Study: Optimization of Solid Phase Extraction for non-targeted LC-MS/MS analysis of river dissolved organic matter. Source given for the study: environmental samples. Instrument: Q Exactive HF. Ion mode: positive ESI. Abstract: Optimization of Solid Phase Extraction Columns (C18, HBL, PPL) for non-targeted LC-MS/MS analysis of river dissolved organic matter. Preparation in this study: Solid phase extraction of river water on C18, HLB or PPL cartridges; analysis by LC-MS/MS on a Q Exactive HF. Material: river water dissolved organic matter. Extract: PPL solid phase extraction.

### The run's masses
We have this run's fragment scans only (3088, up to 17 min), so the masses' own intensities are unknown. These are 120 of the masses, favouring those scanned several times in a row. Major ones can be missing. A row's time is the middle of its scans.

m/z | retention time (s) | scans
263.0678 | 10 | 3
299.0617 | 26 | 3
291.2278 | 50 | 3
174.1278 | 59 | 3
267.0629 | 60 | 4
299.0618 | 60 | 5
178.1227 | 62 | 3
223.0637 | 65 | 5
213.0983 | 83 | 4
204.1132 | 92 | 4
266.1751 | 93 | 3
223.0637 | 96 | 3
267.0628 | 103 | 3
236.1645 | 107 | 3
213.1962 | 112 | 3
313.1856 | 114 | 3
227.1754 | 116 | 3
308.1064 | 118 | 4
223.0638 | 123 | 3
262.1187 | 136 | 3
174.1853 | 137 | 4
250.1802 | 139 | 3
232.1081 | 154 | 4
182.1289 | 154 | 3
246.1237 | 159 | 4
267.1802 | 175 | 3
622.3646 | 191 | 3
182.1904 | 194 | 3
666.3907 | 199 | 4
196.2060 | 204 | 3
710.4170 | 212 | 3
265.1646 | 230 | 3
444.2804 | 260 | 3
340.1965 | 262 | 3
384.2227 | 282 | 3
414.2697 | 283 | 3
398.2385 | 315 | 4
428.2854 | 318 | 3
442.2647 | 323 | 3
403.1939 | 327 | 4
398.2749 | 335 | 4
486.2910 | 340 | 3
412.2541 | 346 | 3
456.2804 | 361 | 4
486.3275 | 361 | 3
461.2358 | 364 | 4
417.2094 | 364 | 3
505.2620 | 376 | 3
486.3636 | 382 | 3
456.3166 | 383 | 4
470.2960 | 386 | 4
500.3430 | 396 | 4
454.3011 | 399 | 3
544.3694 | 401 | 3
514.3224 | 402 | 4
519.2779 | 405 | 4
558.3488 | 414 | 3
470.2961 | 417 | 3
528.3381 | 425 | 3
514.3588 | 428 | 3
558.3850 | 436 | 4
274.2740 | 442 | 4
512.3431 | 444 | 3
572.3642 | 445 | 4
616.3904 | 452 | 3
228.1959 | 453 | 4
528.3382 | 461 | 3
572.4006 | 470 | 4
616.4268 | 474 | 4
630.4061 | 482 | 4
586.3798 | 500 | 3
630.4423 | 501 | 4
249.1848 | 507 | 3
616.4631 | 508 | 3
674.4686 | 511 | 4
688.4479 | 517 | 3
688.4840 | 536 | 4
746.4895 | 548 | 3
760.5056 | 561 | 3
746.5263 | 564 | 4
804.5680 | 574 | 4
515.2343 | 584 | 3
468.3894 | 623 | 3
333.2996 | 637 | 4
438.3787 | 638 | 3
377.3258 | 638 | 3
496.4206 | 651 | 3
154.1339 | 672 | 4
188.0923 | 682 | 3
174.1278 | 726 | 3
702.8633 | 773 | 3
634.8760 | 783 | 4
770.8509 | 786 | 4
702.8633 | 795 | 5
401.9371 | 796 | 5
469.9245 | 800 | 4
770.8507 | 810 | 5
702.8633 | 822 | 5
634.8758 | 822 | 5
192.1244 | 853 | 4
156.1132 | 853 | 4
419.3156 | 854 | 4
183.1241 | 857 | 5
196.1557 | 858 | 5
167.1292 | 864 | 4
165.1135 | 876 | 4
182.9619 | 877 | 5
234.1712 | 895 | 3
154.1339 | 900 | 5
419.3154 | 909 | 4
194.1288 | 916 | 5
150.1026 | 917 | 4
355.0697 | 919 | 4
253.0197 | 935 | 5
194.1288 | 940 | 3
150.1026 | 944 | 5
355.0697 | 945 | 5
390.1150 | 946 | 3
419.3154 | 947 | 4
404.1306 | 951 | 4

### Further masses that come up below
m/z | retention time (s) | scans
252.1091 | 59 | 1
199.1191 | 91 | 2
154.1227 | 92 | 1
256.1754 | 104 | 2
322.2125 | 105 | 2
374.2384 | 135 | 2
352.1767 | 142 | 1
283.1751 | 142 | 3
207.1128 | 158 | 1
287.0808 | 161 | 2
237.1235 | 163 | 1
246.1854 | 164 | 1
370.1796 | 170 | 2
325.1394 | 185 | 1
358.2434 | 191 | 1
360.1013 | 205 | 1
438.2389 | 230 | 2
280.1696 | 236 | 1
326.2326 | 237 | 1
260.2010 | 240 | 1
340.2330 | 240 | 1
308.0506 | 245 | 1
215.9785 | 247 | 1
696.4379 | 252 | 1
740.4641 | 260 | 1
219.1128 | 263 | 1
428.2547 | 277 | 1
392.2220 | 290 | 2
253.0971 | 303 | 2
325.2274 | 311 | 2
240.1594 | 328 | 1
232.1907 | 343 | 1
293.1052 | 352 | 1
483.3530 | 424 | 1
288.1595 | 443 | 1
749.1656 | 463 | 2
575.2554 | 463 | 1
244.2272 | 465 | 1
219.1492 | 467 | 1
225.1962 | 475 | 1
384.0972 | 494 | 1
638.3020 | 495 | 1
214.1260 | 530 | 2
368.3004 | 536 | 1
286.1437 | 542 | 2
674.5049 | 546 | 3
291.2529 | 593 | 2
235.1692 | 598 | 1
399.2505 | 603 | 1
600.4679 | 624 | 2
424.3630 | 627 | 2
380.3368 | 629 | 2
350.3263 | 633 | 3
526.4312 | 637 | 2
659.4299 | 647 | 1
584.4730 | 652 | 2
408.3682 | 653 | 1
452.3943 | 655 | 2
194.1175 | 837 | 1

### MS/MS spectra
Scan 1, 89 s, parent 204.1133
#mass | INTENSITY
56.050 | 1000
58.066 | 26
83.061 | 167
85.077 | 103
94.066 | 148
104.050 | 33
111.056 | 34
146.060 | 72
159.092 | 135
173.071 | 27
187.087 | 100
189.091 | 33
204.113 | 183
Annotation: [M+H]+ of 4-Aminoantipyrine (C11H13N3O); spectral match. c1(N)c(C)n(C)n(-c2ccccc2)c1=O.
Assigned peaks:
- 204.113 C11H14N3O+ (precursor)
- 187.087 C11H11N2O+ loss of NH3
- 173.071 C10H9N2O+ loss of CH5N
- 159.092 C10H11N2+ loss of CH3NO
- 146.060 C9H8NO+ loss of C2H6N2
- 111.056 C5H7N2O+ loss of C6H7N
- 104.050 C7H6N+
- 94.066 C6H8N+
- 85.077 C4H9N2+
- 83.061 C4H7N2+
- 58.066 C3H8N+
- 56.050 C3H6N+

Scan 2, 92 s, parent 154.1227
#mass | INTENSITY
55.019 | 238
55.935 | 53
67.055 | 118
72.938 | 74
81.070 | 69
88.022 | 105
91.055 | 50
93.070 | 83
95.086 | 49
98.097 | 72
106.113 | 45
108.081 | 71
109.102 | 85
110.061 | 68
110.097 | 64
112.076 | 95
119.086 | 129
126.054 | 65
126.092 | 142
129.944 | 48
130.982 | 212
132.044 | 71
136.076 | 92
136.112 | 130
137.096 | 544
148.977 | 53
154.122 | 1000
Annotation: [M+H-H2O]+ of C9H17NO2, probably gabapentin, NCC1(CC(=O)O)CCCCC1.
Assigned peaks:
- 154.122 C9H16NO+ (precursor)
- 137.096 C9H13O+ loss of NH3
- 136.112 C9H14N+ loss of H2O
- 126.092 C7H12NO+ loss of C2H4
- 119.086 C9H11+ loss of H2O + NH3
- 112.076 C6H10NO+ loss of C3H6
- 110.097 C7H12N+ loss of C2H4O
- 110.061 C6H8NO+ loss of C3H8
- 109.102 C8H13+ loss of CH3NO
- 108.081 C7H10N+ loss of C2H6O
- 98.097 C6H12N+ loss of C3H4O
- 95.086 C7H11+ loss of C2H5NO
- 93.070 C7H9+ loss of C2H7NO
- 91.055 C7H7+
- 81.070 C6H9+ loss of C3H7NO
- 67.055 C5H7+ loss of C4H9NO
- 55.019 C3H3O+ loss of C6H13N
Structure candidates for C9H17NO2 [M+H-H2O]+, most likely first:
- gabapentin, NCC1(CC(=O)O)CCCCC1 (79%)
- other (21%)

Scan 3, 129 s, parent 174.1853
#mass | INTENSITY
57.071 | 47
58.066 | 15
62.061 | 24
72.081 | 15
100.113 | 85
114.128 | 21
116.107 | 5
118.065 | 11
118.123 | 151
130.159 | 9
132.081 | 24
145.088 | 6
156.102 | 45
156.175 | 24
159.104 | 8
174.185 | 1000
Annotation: [M+H]+ of C10H23NO, probably 2-(dibutylamino)ethanol, CCCCN(CCO)CCCC.
Assigned peaks:
- 174.185 C10H24NO+ (precursor)
- 156.175 C10H22N+ loss of H2O
- 130.159 C8H20N+ loss of C2H4O
- 118.123 C6H16NO+ (*N(CCO)CCCC)
- 114.128 C7H16N+ loss of C3H8O
- 100.113 C6H14N+ loss of C4H10O
- 72.081 C4H10N+
- 62.061 C2H8NO+
- 58.066 C3H8N+
- 57.071 C4H9+ (*CCCC)
Structure candidates for C10H23NO [M+H]+, most likely first:
- 2-(dibutylamino)ethanol, CCCCN(CCO)CCCC (81%)
- other (19%)

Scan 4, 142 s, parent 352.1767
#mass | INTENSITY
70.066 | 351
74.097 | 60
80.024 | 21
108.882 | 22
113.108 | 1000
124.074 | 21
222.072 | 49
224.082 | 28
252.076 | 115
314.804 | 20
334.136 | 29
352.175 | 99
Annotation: [M+H]+ of C19H21N5O2, probably pirenzepine, CN1CCN(CC(=O)N2c3ccccc3C(O)=Nc3cccnc32)CC1.
Assigned peaks:
- 352.175 C19H22N5O2+ (precursor)
- 252.076 C14H10N3O2+ (*CC(=O)N1c2ccccc2C(O)=Nc2cccnc21)
- 113.108 C6H13N2+ (*CN1CCN(C)CC1)
- 74.097 C4H12N+
- 70.066 C4H8N+
Structure candidates for C19H21N5O2 [M+H]+, most likely first:
- pirenzepine, CN1CCN(CC(=O)N2c3ccccc3C(O)=Nc3cccnc32)CC1 (86%)
- CN1CCN(CC(=O)N2C=CC=C3NC(=O)c4ccccc4N=C32)CC1 (4%)
- other (10%)

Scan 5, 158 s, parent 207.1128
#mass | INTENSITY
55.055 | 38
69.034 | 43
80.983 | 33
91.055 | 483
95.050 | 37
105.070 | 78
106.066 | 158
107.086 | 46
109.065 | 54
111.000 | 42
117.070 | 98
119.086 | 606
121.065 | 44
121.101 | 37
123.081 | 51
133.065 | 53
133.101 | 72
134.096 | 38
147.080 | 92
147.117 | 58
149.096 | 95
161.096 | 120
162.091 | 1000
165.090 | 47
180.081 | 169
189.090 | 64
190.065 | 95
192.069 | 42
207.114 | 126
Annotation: C11H14N2O2, [M+H]+: Phenylethylmalonamide or an isomer (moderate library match). CCC(C(N)=O)(C(N)=O)c1ccccc1.
Assigned peaks:
- 207.114 C11H15N2O2+ (precursor)
- 162.091 C10H12NO+ loss of CH3NO
- 134.096 C9H12N+ loss of C2H3NO2
- 119.086 C9H11+ loss of C2H4N2O2
- 117.070 C9H9+ loss of C2H6N2O2
- 106.066 C7H8N+
- 91.055 C7H7+

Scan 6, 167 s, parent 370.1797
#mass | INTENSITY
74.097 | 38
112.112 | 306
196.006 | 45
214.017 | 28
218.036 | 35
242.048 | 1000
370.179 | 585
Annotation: Level 2: Amisulpride | C17H27N3O4S | [M+H]+ | CCN1CCCC1CNC(=O)c1cc(S(=O)(=O)CC)c(N)cc1OC.
Assigned peaks:
- 370.179 C17H28N3O4S+ (precursor)
- 242.048 C10H12NO4S+ (*C(=O)c1cc(S(=O)(=O)CC)c(N)cc1OC)
- 214.017 C8H8NO4S+
- 196.006 C8H6NO3S+
- 112.112 C7H14N+ (*CC1CCCN1CC)

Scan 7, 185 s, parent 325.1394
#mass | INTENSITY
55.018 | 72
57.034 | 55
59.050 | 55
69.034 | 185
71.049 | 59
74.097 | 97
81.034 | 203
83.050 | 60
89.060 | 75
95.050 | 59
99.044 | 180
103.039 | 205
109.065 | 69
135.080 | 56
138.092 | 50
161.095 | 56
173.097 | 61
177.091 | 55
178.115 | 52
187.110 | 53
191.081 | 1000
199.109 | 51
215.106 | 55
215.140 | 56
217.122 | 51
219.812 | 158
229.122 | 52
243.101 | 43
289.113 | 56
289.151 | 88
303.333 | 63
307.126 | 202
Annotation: [M+H]+ of C15H20N2O6, probably Quinoxalinedione + 2Methyl +, Cc1cc2[nH]c(=O)c(=O)n(CC(O)C(O)C(O)CO)c2cc1C.
Assigned peaks:
- 217.122 C14H17O2+
- 199.109 C9H15N2O3+
- 191.081 C10H11N2O2+ (*n1c(=O)c(=O)[nH]c2cc(C)c(C)cc21)
- 177.091 C11H13O2+
- 173.097 C12H13O+
- 138.092 C8H12NO+
- 135.080 C9H11O+
- 109.065 C7H9O+
- 103.039 C4H7O3+
- 99.044 C5H7O2+
- 95.050 C6H7O+
- 89.060 C4H9O2+
- 83.050 C5H7O+
- 81.034 C5H5O+
- 74.097 C4H12N+
- 71.049 C4H7O+
- 69.034 C4H5O+
- 59.050 C3H7O+
- 57.034 C3H5O+
- 55.018 C3H3O+
Structure candidates for C15H20N2O6 [M+H]+, most likely first:
- Quinoxalinedione + 2Methyl +, Cc1cc2[nH]c(=O)c(=O)n(CC(O)C(O)C(O)CO)c2cc1C (76%)
- Cc1cc2[nH]c(=O)c(=O)n(C(O)C(O)C(O)CCO)c2cc1C (in silico) (3%)
- other (21%)

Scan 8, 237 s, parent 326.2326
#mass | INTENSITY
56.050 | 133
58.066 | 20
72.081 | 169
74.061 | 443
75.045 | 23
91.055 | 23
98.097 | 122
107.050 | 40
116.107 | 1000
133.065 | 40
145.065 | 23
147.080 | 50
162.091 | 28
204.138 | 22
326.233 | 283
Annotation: [M+H]+, C18H31NO4, CC(C)OCCOCc1ccc(OCC(O)CNC(C)C)cc1, Bisoprolol [level 2].
Assigned peaks:
- 326.233 C18H32NO4+ (precursor)
- 162.091 C10H12NO+
- 147.080 C10H11O+
- 145.065 C10H9O+
- 133.065 C9H9O+
- 116.107 C6H14NO+ (*CC(O)CNC(C)C)
- 107.050 C7H7O+ hydroxybenzyl
- 98.097 C6H12N+
- 91.055 C7H7+ benzyl/tropylium
- 75.045 C3H7O2+
- 74.061 C3H8NO+
- 72.081 C4H10N+ (*CNC(C)C)
- 58.066 C3H8N+
- 56.050 C3H6N+

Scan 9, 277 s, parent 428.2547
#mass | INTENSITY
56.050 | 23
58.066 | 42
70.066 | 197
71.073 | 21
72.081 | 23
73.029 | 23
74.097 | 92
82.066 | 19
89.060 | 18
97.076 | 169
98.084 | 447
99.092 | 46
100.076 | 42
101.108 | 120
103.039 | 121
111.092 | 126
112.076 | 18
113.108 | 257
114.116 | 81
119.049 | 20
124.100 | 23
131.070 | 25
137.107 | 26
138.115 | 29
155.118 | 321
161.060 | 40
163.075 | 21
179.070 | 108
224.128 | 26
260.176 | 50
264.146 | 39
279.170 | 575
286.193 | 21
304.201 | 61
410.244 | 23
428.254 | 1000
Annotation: Neutral formula C24H33N3O4 ([M+H]+); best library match Ranolazine, SMILES COc1ccccc1OCC(O)CN1CCN(CC(=O)Nc2c(C)cccc2C)CC1.
Assigned peaks:
- 428.254 C24H34N3O4+ (precursor)
- 410.244 C24H32N3O3+ loss of H2O
- 286.193 C17H24N3O+
- 279.170 C15H23N2O3+ (*CN1CCN(CC(O)COc2ccccc2OC)CC1)
- 260.176 C15H22N3O+ (*CN1CCN(CC(=O)Nc2c(C)cccc2C)CC1)
- 224.128 C12H18NO3+
- 179.070 C10H11O3+
- 163.075 C10H11O2+
- 161.060 C10H9O2+
- 155.118 C8H15N2O+
- 137.107 C8H13N2+
- 113.108 C6H13N2+
- 112.076 C6H10NO+
- 111.092 C6H11N2+
- 101.108 C5H13N2+
- 100.076 C5H10NO+
- 99.092 C5H11N2+
- 97.076 C5H9N2+
- 82.066 C5H8N+
- 72.081 C4H10N+
- 70.066 C4H8N+
- 58.066 C3H8N+
- 56.050 C3H6N+

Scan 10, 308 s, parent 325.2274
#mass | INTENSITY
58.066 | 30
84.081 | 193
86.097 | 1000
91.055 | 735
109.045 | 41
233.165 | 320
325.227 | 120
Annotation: Level 2: Denatonium | C21H29N2O | [M]+ | C(=O)(C[N+](CC)(CC)Cc1ccccc1)Nc1c(C)cccc1C No standard was run, so an isomer is possible.
Assigned peaks:
- 325.227 C21H29N2O+ (precursor)
- 233.165 C14H21N2O+ loss of C7H8
- 91.055 C7H7+ benzyl/tropylium
- 86.097 C5H12N+
- 84.081 C5H10N+
- 58.066 C3H8N+

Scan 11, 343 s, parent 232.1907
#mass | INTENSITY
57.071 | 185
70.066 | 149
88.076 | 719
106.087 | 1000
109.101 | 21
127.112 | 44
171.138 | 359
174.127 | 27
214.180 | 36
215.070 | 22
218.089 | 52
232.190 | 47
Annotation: [M+H]+ of C12H25NO3, probably N,N-bis(2-hydroxyethyl)octanamide, CCCCCCCC(=O)N(CCO)CCO.
Assigned peaks:
- 232.190 C12H26NO3+ (precursor)
- 171.138 C10H19O2+ loss of C2H7NO
- 127.112 C8H15O+ (*C(=O)CCCCCCC)
- 106.087 C4H12NO2+ (*N(CCO)CCO)
- 88.076 C4H10NO+
- 70.066 C4H8N+
- 57.071 C4H9+ (*CCCC)
Structure candidates for C12H25NO3 [M+H]+, most likely first:
- N,N-bis(2-hydroxyethyl)octanamide, CCCCCCCC(=O)N(CCO)CCO (77%)
- other (23%)

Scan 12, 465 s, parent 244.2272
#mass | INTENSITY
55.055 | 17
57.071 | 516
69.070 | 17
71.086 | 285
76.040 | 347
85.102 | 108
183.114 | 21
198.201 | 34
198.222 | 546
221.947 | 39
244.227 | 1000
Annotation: C14H29NO2, [M+H]+, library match (level 2). SMILES CCCCCCCCCCCCNCC(=O)O Chain, branch and double-bond positions are not determined.
Assigned peaks:
- 244.227 C14H30NO2+ (precursor)
- 198.222 C13H28N+ loss of CH2O2
- 85.102 C6H13+
- 76.040 C2H6NO2+
- 71.086 C5H11+
- 57.071 C4H9+

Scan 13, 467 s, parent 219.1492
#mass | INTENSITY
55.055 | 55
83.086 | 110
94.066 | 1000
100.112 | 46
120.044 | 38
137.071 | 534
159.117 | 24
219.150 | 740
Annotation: [M+H]+ of C13H18N2O, probably 1-cyclohexyl-3-phenylurea, O=C(Nc1ccccc1)NC1CCCCC1.
Assigned peaks:
- 219.150 C13H19N2O+ (precursor)
- 137.071 C7H9N2O+ loss of C6H10
- 100.112 C6H14N+
- 94.066 C6H8N+
- 83.086 C6H11+
- 55.055 C4H7+
Structure candidates for C13H18N2O [M+H]+, most likely first:
- 1-cyclohexyl-3-phenylurea, O=C(Nc1ccccc1)NC1CCCCC1 (76%)
- other (24%)

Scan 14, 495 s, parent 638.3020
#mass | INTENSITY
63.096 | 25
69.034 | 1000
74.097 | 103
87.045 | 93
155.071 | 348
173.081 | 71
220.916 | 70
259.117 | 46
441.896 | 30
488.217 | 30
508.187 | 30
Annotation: [M+NH4]+ of C28H44O15, probably CC(O)CC(=O)OC(C)CC(=O)OC(C)CC(=O)OC(C)CC(=O)OC(C)CC(=O)OC(C)CC(=O)OC(C)CC(=O)O.
Assigned peaks:
- 259.117 C12H19O6+
- 173.081 C8H13O4+
- 155.071 C8H11O3+
- 87.045 C4H7O2+
- 69.034 C4H5O+
Structure candidates for C28H44O15 [M+NH4]+, most likely first:
- CC(O)CC(=O)OC(C)CC(=O)OC(C)CC(=O)OC(C)CC(=O)OC(C)CC(=O)OC(C)CC(=O)OC(C)CC(=O)O (76%)
- other (24%)

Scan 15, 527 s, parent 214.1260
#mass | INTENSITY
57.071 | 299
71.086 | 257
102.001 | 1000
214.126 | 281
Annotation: [M+H]+ of C11H19NOS: Octhilinone, CCCCCCCCn1sccc1=O.
Assigned peaks:
- 214.126 C11H20NOS+ (precursor)
- 102.001 C3H4NOS+
- 71.086 C5H11+ (*CCCCC)
- 57.071 C4H9+ (*CCCC)
Structure candidates for C11H19NOS [M+H]+, most likely first:
- Octhilinone, CCCCCCCCn1sccc1=O (97%)
- other (3%)

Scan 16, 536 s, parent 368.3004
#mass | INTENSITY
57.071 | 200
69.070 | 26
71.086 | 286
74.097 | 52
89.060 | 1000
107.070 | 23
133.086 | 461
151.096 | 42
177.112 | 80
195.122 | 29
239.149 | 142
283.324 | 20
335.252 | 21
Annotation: [M+NH4]+ of C18H38O6, probably 3,6,9,12,15-Pentaoxatricosan-1-ol, CCCCCCCCOCCOCCOCCOCCOCCO.
Assigned peaks:
- 239.149 C10H23O6+ (*OCCOCCOCCOCCOCCO)
- 177.112 C8H17O4+ (*CCOCCOCCOCCO)
- 151.096 C6H15O4+ (*OCCOCCOCCO)
- 133.086 C6H13O3+ (*CCOCCOCCO)
- 89.060 C4H9O2+ (*CCOCCO)
- 71.086 C5H11+ (*CCCCC)
- 57.071 C4H9+ (*CCCC)
Structure candidates for C18H38O6 [M+NH4]+, most likely first:
- 3,6,9,12,15-Pentaoxatricosan-1-ol, CCCCCCCCOCCOCCOCCOCCOCCO (70%)
- other (30%)

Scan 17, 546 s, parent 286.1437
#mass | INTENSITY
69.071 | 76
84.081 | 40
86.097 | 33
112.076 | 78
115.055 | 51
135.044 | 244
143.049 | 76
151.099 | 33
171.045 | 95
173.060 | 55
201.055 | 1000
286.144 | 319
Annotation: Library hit: Piperine; C17H19NO3; [M+H]+; O=C(C=CC=Cc1ccc2c(c1)OCO2)N1CCCCC1.
Assigned peaks:
- 286.144 C17H20NO3+ (precursor)
- 201.055 C12H9O3+ (*C(=O)C=CC=Cc1ccc2c(c1)OCO2)
- 173.060 C11H9O2+ (*C=CC=Cc1ccc2c(c1)OCO2)
- 171.045 C11H7O2+
- 143.049 C10H7O+
- 135.044 C8H7O2+
- 115.055 C9H7+
- 112.076 C6H10NO+ (*C(=O)N1CCCCC1)
- 86.097 C5H12N+ (*N1CCCCC1)
- 84.081 C5H10N+ tetrahydropyridinium (piperidine type)
- 69.071 C5H9+

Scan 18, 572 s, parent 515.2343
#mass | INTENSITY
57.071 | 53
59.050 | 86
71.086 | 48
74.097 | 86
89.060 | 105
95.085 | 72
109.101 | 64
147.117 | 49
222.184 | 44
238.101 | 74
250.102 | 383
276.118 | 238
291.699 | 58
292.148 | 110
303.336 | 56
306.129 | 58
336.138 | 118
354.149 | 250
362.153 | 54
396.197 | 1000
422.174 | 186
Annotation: [M+H]+ of C31H31FN2O4; best candidate, uncertain: CC(C)c1c(C(=O)Nc2ccccc2)c(-c2ccccc2)c(-c2ccc(F)cc2)n1CCC(O)CC(=O)O.
Assigned peaks:
- 354.149 C24H20NO2+
- 336.138 C24H18NO+
- 306.129 C20H17FNO+
- 292.148 C17H21FO3+•
- 276.118 C19H15FN+
- 250.102 C17H13FN+
- 147.117 C11H15+
- 109.101 C8H13+
- 95.085 C7H11+
- 74.097 C4H12N+
- 71.086 C5H11+
- 59.050 C3H7O+
- 57.071 C4H9+
Structure candidates for C31H31FN2O4 [M+H]+, most likely first:
- CC(C)c1c(C(=O)Nc2ccccc2)c(-c2ccccc2)c(-c2ccc(F)cc2)n1CCC(O)CC(=O)O (67%)
- other (33%)

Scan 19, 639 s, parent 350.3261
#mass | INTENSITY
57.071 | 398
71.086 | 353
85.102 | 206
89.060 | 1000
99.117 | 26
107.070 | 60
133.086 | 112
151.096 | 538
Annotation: Tentatively 2-[2-(2-tridecoxyethoxy)ethoxy]ethanol, CCCCCCCCCCCCCOCCOCCOCCO or a related isomer (C19H40O4, [M+NH4]+).
Assigned peaks:
- 151.096 C6H15O4+
- 107.070 C4H11O3+
- 85.102 C6H13+
- 71.086 C5H11+
- 57.071 C4H9+

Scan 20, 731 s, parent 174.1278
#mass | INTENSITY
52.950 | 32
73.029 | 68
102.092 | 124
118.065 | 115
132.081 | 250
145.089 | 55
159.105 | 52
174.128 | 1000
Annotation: [M+H]+ of C12H15N, probably 2,2,4-Trimethyl-1,2-dihydroquinoline, CC1=CC(C)(C)Nc2ccccc21. Likely class: Quinolines and derivatives.
Assigned peaks:
- 174.128 C12H16N+ (precursor)
- 159.105 C11H13N+•
- 145.089 C10H11N+•
- 132.081 C9H10N+ loss of C3H6
- 118.065 C8H8N+ loss of C4H8
Structure candidates for C12H15N [M+H]+, most likely first:
- 2,2,4-Trimethyl-1,2-dihydroquinoline, CC1=CC(C)(C)Nc2ccccc21 (75%)
- other (25%)

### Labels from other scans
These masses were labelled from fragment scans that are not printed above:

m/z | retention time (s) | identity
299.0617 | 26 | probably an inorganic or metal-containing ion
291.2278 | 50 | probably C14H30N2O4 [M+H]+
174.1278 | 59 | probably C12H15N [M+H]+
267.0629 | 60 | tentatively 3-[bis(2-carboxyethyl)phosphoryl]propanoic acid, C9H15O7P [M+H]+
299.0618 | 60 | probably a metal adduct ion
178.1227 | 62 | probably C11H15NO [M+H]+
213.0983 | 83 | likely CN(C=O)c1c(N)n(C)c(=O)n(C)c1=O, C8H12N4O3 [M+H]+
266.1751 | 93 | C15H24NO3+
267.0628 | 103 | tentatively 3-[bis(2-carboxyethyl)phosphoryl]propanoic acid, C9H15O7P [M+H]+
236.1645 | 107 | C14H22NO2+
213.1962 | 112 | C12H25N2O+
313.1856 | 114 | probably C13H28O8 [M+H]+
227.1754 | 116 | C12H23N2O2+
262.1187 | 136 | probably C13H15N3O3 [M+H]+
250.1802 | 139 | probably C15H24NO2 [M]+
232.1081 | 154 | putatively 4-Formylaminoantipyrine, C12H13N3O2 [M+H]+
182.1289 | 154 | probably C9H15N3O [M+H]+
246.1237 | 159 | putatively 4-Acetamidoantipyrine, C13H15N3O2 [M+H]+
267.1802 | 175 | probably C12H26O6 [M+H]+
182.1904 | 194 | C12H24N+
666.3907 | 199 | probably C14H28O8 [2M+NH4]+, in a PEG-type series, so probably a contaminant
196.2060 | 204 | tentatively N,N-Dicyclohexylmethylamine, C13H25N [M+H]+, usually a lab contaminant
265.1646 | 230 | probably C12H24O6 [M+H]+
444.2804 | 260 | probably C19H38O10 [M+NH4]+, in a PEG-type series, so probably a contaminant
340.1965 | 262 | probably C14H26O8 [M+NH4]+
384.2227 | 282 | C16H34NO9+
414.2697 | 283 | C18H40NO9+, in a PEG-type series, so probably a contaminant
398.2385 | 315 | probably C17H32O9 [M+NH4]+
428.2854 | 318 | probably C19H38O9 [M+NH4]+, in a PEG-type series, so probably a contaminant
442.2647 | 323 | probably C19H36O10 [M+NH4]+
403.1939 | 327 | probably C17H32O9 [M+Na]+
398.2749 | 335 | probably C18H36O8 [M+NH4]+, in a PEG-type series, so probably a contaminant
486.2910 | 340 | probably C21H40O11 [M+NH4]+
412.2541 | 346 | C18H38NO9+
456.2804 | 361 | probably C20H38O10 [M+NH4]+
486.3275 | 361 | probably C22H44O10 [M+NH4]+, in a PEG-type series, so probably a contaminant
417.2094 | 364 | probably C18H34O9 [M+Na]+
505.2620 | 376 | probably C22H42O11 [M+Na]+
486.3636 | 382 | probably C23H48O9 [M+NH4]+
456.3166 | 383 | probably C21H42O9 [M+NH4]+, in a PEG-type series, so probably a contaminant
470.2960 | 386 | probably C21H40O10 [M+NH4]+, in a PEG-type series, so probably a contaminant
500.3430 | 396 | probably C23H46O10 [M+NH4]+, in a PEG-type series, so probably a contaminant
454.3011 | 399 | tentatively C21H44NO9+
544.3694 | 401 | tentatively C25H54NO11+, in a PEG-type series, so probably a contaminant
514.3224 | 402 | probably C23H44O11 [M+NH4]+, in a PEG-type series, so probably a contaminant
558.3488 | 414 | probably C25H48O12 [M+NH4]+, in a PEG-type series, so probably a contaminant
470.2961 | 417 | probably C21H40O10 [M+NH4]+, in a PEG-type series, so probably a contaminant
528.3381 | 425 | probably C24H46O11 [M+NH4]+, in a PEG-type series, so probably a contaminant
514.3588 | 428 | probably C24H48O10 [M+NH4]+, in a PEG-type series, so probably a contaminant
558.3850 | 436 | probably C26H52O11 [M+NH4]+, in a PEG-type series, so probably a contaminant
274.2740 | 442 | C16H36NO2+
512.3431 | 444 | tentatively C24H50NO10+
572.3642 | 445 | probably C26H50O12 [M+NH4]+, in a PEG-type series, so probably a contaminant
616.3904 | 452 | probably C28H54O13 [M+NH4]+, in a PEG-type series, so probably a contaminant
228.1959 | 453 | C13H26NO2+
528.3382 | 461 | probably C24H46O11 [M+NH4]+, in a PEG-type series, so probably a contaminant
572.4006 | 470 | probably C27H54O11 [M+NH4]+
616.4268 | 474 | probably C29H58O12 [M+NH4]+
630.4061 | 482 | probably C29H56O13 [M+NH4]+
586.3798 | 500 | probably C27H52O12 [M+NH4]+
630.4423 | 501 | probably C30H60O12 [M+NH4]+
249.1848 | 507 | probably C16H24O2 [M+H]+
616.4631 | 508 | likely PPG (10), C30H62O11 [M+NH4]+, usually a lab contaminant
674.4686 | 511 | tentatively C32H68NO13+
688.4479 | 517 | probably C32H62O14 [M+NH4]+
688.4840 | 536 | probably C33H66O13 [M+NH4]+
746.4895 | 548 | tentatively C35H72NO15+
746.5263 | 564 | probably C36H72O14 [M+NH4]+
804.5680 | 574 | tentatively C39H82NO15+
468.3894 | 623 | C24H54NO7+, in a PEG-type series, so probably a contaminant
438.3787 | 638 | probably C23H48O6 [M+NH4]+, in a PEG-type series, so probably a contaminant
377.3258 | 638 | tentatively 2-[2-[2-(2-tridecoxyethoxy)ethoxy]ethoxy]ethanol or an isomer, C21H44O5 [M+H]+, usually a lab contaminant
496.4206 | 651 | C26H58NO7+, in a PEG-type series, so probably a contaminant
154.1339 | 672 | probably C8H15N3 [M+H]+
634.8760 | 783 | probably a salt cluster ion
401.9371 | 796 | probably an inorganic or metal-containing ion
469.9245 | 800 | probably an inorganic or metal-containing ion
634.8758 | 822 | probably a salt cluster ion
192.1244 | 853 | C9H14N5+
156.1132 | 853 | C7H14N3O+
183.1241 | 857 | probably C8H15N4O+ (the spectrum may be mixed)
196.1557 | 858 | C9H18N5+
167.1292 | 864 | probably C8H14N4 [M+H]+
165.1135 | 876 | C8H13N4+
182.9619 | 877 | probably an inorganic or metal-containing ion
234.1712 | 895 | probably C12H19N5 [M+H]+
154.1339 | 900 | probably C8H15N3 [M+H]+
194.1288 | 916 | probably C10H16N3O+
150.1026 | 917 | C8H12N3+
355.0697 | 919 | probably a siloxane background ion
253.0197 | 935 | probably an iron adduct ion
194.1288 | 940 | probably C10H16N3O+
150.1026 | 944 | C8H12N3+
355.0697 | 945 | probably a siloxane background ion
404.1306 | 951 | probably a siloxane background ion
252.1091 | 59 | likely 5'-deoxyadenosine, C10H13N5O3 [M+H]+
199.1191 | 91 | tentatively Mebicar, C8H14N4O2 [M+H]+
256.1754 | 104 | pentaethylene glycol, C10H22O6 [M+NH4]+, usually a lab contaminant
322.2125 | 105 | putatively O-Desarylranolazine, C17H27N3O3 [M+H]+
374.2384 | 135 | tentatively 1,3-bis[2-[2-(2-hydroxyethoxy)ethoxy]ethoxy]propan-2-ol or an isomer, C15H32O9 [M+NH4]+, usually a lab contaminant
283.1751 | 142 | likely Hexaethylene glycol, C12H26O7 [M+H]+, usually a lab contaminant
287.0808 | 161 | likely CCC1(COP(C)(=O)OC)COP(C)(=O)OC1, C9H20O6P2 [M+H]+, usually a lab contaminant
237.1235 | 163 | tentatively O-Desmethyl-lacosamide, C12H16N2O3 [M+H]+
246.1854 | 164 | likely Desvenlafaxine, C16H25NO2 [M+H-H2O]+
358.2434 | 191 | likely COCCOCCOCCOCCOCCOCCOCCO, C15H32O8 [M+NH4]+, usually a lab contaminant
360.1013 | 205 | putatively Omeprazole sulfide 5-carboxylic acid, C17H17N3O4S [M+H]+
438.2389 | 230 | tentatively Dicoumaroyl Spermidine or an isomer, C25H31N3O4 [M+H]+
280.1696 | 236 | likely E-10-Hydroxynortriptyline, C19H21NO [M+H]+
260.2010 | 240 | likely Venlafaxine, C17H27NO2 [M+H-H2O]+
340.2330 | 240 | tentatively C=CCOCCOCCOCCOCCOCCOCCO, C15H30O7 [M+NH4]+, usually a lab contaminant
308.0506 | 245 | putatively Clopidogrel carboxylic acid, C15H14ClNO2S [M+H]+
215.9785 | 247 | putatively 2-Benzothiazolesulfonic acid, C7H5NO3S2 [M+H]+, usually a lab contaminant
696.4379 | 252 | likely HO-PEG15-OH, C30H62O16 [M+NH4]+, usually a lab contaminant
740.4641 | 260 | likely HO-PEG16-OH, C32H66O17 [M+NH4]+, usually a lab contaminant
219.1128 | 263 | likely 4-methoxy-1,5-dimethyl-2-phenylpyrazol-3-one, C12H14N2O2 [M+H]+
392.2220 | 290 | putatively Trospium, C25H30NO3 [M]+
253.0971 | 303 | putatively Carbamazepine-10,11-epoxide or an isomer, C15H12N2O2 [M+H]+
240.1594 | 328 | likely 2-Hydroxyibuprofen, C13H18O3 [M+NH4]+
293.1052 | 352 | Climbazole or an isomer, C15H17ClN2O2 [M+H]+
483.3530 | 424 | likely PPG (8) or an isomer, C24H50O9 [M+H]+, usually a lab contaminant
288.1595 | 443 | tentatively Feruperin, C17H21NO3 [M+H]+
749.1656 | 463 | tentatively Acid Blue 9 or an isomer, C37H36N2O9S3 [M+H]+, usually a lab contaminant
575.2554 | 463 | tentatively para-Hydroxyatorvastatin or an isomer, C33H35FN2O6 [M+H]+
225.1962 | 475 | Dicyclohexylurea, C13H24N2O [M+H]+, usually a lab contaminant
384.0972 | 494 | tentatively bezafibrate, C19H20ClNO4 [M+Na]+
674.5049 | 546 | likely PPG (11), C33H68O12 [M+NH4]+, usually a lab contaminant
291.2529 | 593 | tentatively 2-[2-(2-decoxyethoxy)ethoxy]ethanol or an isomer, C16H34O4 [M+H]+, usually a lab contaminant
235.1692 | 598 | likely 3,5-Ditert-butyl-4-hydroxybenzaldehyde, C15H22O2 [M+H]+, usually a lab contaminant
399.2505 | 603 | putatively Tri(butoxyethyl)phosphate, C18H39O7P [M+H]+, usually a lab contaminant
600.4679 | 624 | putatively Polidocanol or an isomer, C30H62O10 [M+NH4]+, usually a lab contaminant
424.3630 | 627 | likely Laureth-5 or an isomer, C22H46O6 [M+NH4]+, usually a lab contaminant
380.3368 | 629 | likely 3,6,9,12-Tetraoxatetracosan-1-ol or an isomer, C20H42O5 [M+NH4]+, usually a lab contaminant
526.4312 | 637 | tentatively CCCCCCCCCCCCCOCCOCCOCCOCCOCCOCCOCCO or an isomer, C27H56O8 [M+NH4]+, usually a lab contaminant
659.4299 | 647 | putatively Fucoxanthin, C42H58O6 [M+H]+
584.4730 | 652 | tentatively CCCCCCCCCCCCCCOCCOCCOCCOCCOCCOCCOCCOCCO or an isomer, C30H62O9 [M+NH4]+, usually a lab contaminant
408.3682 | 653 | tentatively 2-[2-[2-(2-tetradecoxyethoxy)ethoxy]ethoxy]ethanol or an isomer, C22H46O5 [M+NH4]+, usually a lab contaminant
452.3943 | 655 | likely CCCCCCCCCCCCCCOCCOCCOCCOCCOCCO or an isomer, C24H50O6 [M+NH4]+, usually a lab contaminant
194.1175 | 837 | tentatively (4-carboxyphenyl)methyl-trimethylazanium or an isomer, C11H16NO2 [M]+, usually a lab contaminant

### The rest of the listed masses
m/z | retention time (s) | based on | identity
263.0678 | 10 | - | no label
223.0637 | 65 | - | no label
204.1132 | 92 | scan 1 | putatively 4-Aminoantipyrine, C11H13N3O [M+H]+
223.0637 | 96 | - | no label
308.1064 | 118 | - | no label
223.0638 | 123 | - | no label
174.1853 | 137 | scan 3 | likely 2-(dibutylamino)ethanol, C10H23NO [M+H]+, usually a lab contaminant
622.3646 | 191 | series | likely a PEG-type polymer or detergent, one of a series 44.026 Da apart in neutral mass
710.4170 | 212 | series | likely a PEG-type polymer or detergent, one of a series 44.026 Da apart in neutral mass
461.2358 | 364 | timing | probably [M+Na]+ of the molecule that gives 456.2804 (C20H38O10)
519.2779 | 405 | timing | probably [M+Na]+ of the molecule that gives 514.3224 (C23H44O11), in a PEG-type series, so probably a contaminant
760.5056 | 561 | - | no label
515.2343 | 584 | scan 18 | tentatively CC(C)c1c(C(=O)Nc2ccccc2)c(-c2ccccc2)c(-c2ccc(F)cc2)n1CCC(O)CC(=O)O, C31H31FN2O4 [M+H]+
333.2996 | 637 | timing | probably [M+H]+ of the molecule that gives 350.3263 (tentatively 2-[2-(2-tridecoxyethoxy)ethoxy]ethanol or an isomer), usually a lab contaminant
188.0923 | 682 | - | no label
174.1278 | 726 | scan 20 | likely 2,2,4-Trimethyl-1,2-dihydroquinoline, C12H15N [M+H]+, usually a lab contaminant
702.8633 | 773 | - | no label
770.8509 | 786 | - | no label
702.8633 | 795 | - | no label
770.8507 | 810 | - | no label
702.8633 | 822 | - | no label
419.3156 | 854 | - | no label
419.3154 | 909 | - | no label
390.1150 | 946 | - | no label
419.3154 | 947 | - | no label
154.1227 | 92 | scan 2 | likely gabapentin, C9H17NO2 [M+H-H2O]+
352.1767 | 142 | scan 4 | likely pirenzepine, C19H21N5O2 [M+H]+
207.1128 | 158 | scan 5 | tentatively Phenylethylmalonamide or an isomer, C11H14N2O2 [M+H]+
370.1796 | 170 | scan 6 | putatively Amisulpride, C17H27N3O4S [M+H]+
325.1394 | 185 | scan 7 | likely Quinoxalinedione + 2Methyl +, C15H20N2O6 [M+H]+
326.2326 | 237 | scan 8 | putatively Bisoprolol, C18H31NO4 [M+H]+
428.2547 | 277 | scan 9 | putatively Ranolazine, C24H33N3O4 [M+H]+
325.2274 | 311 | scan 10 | putatively Denatonium, C21H29N2O [M]+, usually a lab contaminant
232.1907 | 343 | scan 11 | likely N,N-bis(2-hydroxyethyl)octanamide, C12H25NO3 [M+H]+, usually a lab contaminant
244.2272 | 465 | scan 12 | putatively CCCCCCCCCCCCNCC(=O)O or an isomer, C14H29NO2 [M+H]+, usually a lab contaminant
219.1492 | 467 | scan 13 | likely 1-cyclohexyl-3-phenylurea, C13H18N2O [M+H]+
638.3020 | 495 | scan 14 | likely CC(O)CC(=O)OC(C)CC(=O)OC(C)CC(=O)OC(C)CC(=O)OC(C)CC(=O)OC(C)CC(=O)OC(C)CC(=O)O, C28H44O15 [M+NH4]+, usually a lab contaminant
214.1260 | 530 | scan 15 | Octhilinone, C11H19NOS [M+H]+, usually a lab contaminant
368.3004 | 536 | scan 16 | likely 3,6,9,12,15-Pentaoxatricosan-1-ol, C18H38O6 [M+NH4]+, usually a lab contaminant
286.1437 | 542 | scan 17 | putatively Piperine, C17H19NO3 [M+H]+
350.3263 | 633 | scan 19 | tentatively 2-[2-(2-tridecoxyethoxy)ethoxy]ethanol or an isomer, C19H40O4 [M+NH4]+, usually a lab contaminant

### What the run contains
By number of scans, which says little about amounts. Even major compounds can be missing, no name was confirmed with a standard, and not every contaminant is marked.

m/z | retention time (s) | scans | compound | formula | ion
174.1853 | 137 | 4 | likely 2-(dibutylamino)ethanol, usually a lab contaminant | C10H23NO | [M+H]+
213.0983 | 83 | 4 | likely CN(C=O)c1c(N)n(C)c(=O)n(C)c1=O | C8H12N4O3 | [M+H]+
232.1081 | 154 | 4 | putatively 4-Formylaminoantipyrine | C12H13N3O2 | [M+H]+
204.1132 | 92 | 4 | putatively 4-Aminoantipyrine | C11H13N3O | [M+H]+
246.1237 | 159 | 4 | putatively 4-Acetamidoantipyrine | C13H15N3O2 | [M+H]+
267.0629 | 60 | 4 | tentatively 3-[bis(2-carboxyethyl)phosphoryl]propanoic acid | C9H15O7P | [M+H]+
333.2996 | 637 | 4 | tentatively 2-[2-(2-tridecoxyethoxy)ethoxy]ethanol or an isomer, usually a lab contaminant | C19H40O4 | probably [M+H]+
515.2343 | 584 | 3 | tentatively CC(C)c1c(C(=O)Nc2ccccc2)c(-c2ccccc2)c(-c2ccc(F)cc2)n1CCC(O)CC(=O)O | C31H31FN2O4 | [M+H]+
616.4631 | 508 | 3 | likely PPG (10), usually a lab contaminant | C30H62O11 | [M+NH4]+
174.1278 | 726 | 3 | likely 2,2,4-Trimethyl-1,2-dihydroquinoline, usually a lab contaminant | C12H15N | [M+H]+
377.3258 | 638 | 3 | tentatively 2-[2-[2-(2-tridecoxyethoxy)ethoxy]ethoxy]ethanol or an isomer, usually a lab contaminant | C21H44O5 | [M+H]+
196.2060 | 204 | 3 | tentatively N,N-Dicyclohexylmethylamine, usually a lab contaminant | C13H25N | [M+H]+
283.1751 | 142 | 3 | likely Hexaethylene glycol, usually a lab contaminant | C12H26O7 | [M+H]+
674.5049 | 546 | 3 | likely PPG (11), usually a lab contaminant | C33H68O12 | [M+NH4]+
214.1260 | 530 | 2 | Octhilinone, usually a lab contaminant | C11H19NOS | [M+H]+
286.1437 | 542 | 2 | putatively Piperine | C17H19NO3 | [M+H]+
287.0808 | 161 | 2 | likely CCC1(COP(C)(=O)OC)COP(C)(=O)OC1, usually a lab contaminant | C9H20O6P2 | [M+H]+
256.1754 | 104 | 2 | pentaethylene glycol, usually a lab contaminant | C10H22O6 | [M+NH4]+
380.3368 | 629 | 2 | likely 3,6,9,12-Tetraoxatetracosan-1-ol or an isomer, usually a lab contaminant | C20H42O5 | [M+NH4]+
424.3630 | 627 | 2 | likely Laureth-5 or an isomer, usually a lab contaminant | C22H46O6 | [M+NH4]+
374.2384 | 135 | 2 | tentatively 1,3-bis[2-[2-(2-hydroxyethoxy)ethoxy]ethoxy]propan-2-ol or an isomer, usually a lab contaminant | C15H32O9 | [M+NH4]+
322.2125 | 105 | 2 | putatively O-Desarylranolazine | C17H27N3O3 | [M+H]+
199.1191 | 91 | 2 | tentatively Mebicar | C8H14N4O2 | [M+H]+
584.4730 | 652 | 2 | tentatively CCCCCCCCCCCCCCOCCOCCOCCOCCOCCOCCOCCOCCO or an isomer, usually a lab contaminant | C30H62O9 | [M+NH4]+
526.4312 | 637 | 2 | tentatively CCCCCCCCCCCCCOCCOCCOCCOCCOCCOCCOCCO or an isomer, usually a lab contaminant | C27H56O8 | [M+NH4]+
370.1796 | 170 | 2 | putatively Amisulpride | C17H27N3O4S | [M+H]+
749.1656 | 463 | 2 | tentatively Acid Blue 9 or an isomer, usually a lab contaminant | C37H36N2O9S3 | [M+H]+
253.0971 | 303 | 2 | putatively Carbamazepine-10,11-epoxide or an isomer | C15H12N2O2 | [M+H]+
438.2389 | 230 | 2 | tentatively Dicoumaroyl Spermidine or an isomer | C25H31N3O4 | [M+H]+
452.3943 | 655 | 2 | likely CCCCCCCCCCCCCCOCCOCCOCCOCCOCCO or an isomer, usually a lab contaminant | C24H50O6 | [M+NH4]+
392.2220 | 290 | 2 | putatively Trospium | C25H30NO3 | [M]+
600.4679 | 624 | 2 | putatively Polidocanol or an isomer, usually a lab contaminant | C30H62O10 | [M+NH4]+
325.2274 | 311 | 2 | putatively Denatonium, usually a lab contaminant | C21H29N2O | [M]+
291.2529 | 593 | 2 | tentatively 2-[2-(2-decoxyethoxy)ethoxy]ethanol or an isomer, usually a lab contaminant | C16H34O4 | [M+H]+
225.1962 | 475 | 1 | Dicyclohexylurea, usually a lab contaminant | C13H24N2O | [M+H]+
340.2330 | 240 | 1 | tentatively C=CCOCCOCCOCCOCCOCCOCCO, usually a lab contaminant | C15H30O7 | [M+NH4]+
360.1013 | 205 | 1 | putatively Omeprazole sulfide 5-carboxylic acid | C17H17N3O4S | [M+H]+
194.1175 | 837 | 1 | tentatively (4-carboxyphenyl)methyl-trimethylazanium or an isomer, usually a lab contaminant | C11H16NO2 | [M]+
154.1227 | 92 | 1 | likely gabapentin | C9H17NO2 | [M+H-H2O]+
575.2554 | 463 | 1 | tentatively para-Hydroxyatorvastatin or an isomer | C33H35FN2O6 | [M+H]+
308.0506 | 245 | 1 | putatively Clopidogrel carboxylic acid | C15H14ClNO2S | [M+H]+
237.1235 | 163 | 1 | tentatively O-Desmethyl-lacosamide | C12H16N2O3 | [M+H]+
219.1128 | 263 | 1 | likely 4-methoxy-1,5-dimethyl-2-phenylpyrazol-3-one | C12H14N2O2 | [M+H]+
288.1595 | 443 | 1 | tentatively Feruperin | C17H21NO3 | [M+H]+
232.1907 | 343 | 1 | likely N,N-bis(2-hydroxyethyl)octanamide, usually a lab contaminant | C12H25NO3 | [M+H]+
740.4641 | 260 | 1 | likely HO-PEG16-OH, usually a lab contaminant | C32H66O17 | [M+NH4]+
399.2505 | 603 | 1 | putatively Tri(butoxyethyl)phosphate, usually a lab contaminant | C18H39O7P | [M+H]+
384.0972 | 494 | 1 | tentatively bezafibrate | C19H20ClNO4 | [M+Na]+
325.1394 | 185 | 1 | likely Quinoxalinedione + 2Methyl + | C15H20N2O6 | [M+H]+
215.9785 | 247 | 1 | putatively 2-Benzothiazolesulfonic acid, usually a lab contaminant | C7H5NO3S2 | [M+H]+
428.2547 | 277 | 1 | putatively Ranolazine | C24H33N3O4 | [M+H]+
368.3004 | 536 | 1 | likely 3,6,9,12,15-Pentaoxatricosan-1-ol, usually a lab contaminant | C18H38O6 | [M+NH4]+
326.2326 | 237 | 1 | putatively Bisoprolol | C18H31NO4 | [M+H]+
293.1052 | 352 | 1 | Climbazole or an isomer | C15H17ClN2O2 | [M+H]+
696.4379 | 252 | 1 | likely HO-PEG15-OH, usually a lab contaminant | C30H62O16 | [M+NH4]+
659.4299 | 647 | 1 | putatively Fucoxanthin | C42H58O6 | [M+H]+
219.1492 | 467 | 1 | likely 1-cyclohexyl-3-phenylurea | C13H18N2O | [M+H]+
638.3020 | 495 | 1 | likely CC(O)CC(=O)OC(C)CC(=O)OC(C)CC(=O)OC(C)CC(=O)OC(C)CC(=O)OC(C)CC(=O)OC(C)CC(=O)O, usually a lab contaminant | C28H44O15 | [M+NH4]+
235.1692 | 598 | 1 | likely 3,5-Ditert-butyl-4-hydroxybenzaldehyde, usually a lab contaminant | C15H22O2 | [M+H]+
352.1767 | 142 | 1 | likely pirenzepine | C19H21N5O2 | [M+H]+
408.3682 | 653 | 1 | tentatively 2-[2-[2-(2-tetradecoxyethoxy)ethoxy]ethoxy]ethanol or an isomer, usually a lab contaminant | C22H46O5 | [M+NH4]+
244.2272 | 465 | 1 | putatively CCCCCCCCCCCCNCC(=O)O or an isomer, usually a lab contaminant | C14H29NO2 | [M+H]+
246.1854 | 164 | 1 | likely Desvenlafaxine | C16H25NO2 | [M+H-H2O]+
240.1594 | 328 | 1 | likely 2-Hydroxyibuprofen | C13H18O3 | [M+NH4]+
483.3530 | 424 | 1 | likely PPG (8) or an isomer, usually a lab contaminant | C24H50O9 | [M+H]+
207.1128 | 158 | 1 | tentatively Phenylethylmalonamide or an isomer | C11H14N2O2 | [M+H]+
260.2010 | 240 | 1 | likely Venlafaxine | C17H27NO2 | [M+H-H2O]+
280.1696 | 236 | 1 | likely E-10-Hydroxynortriptyline | C19H21NO | [M+H]+
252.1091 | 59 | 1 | likely 5'-deoxyadenosine | C10H13N5O3 | [M+H]+
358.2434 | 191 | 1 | likely COCCOCCOCCOCCOCCOCCOCCO, usually a lab contaminant | C15H32O8 | [M+NH4]+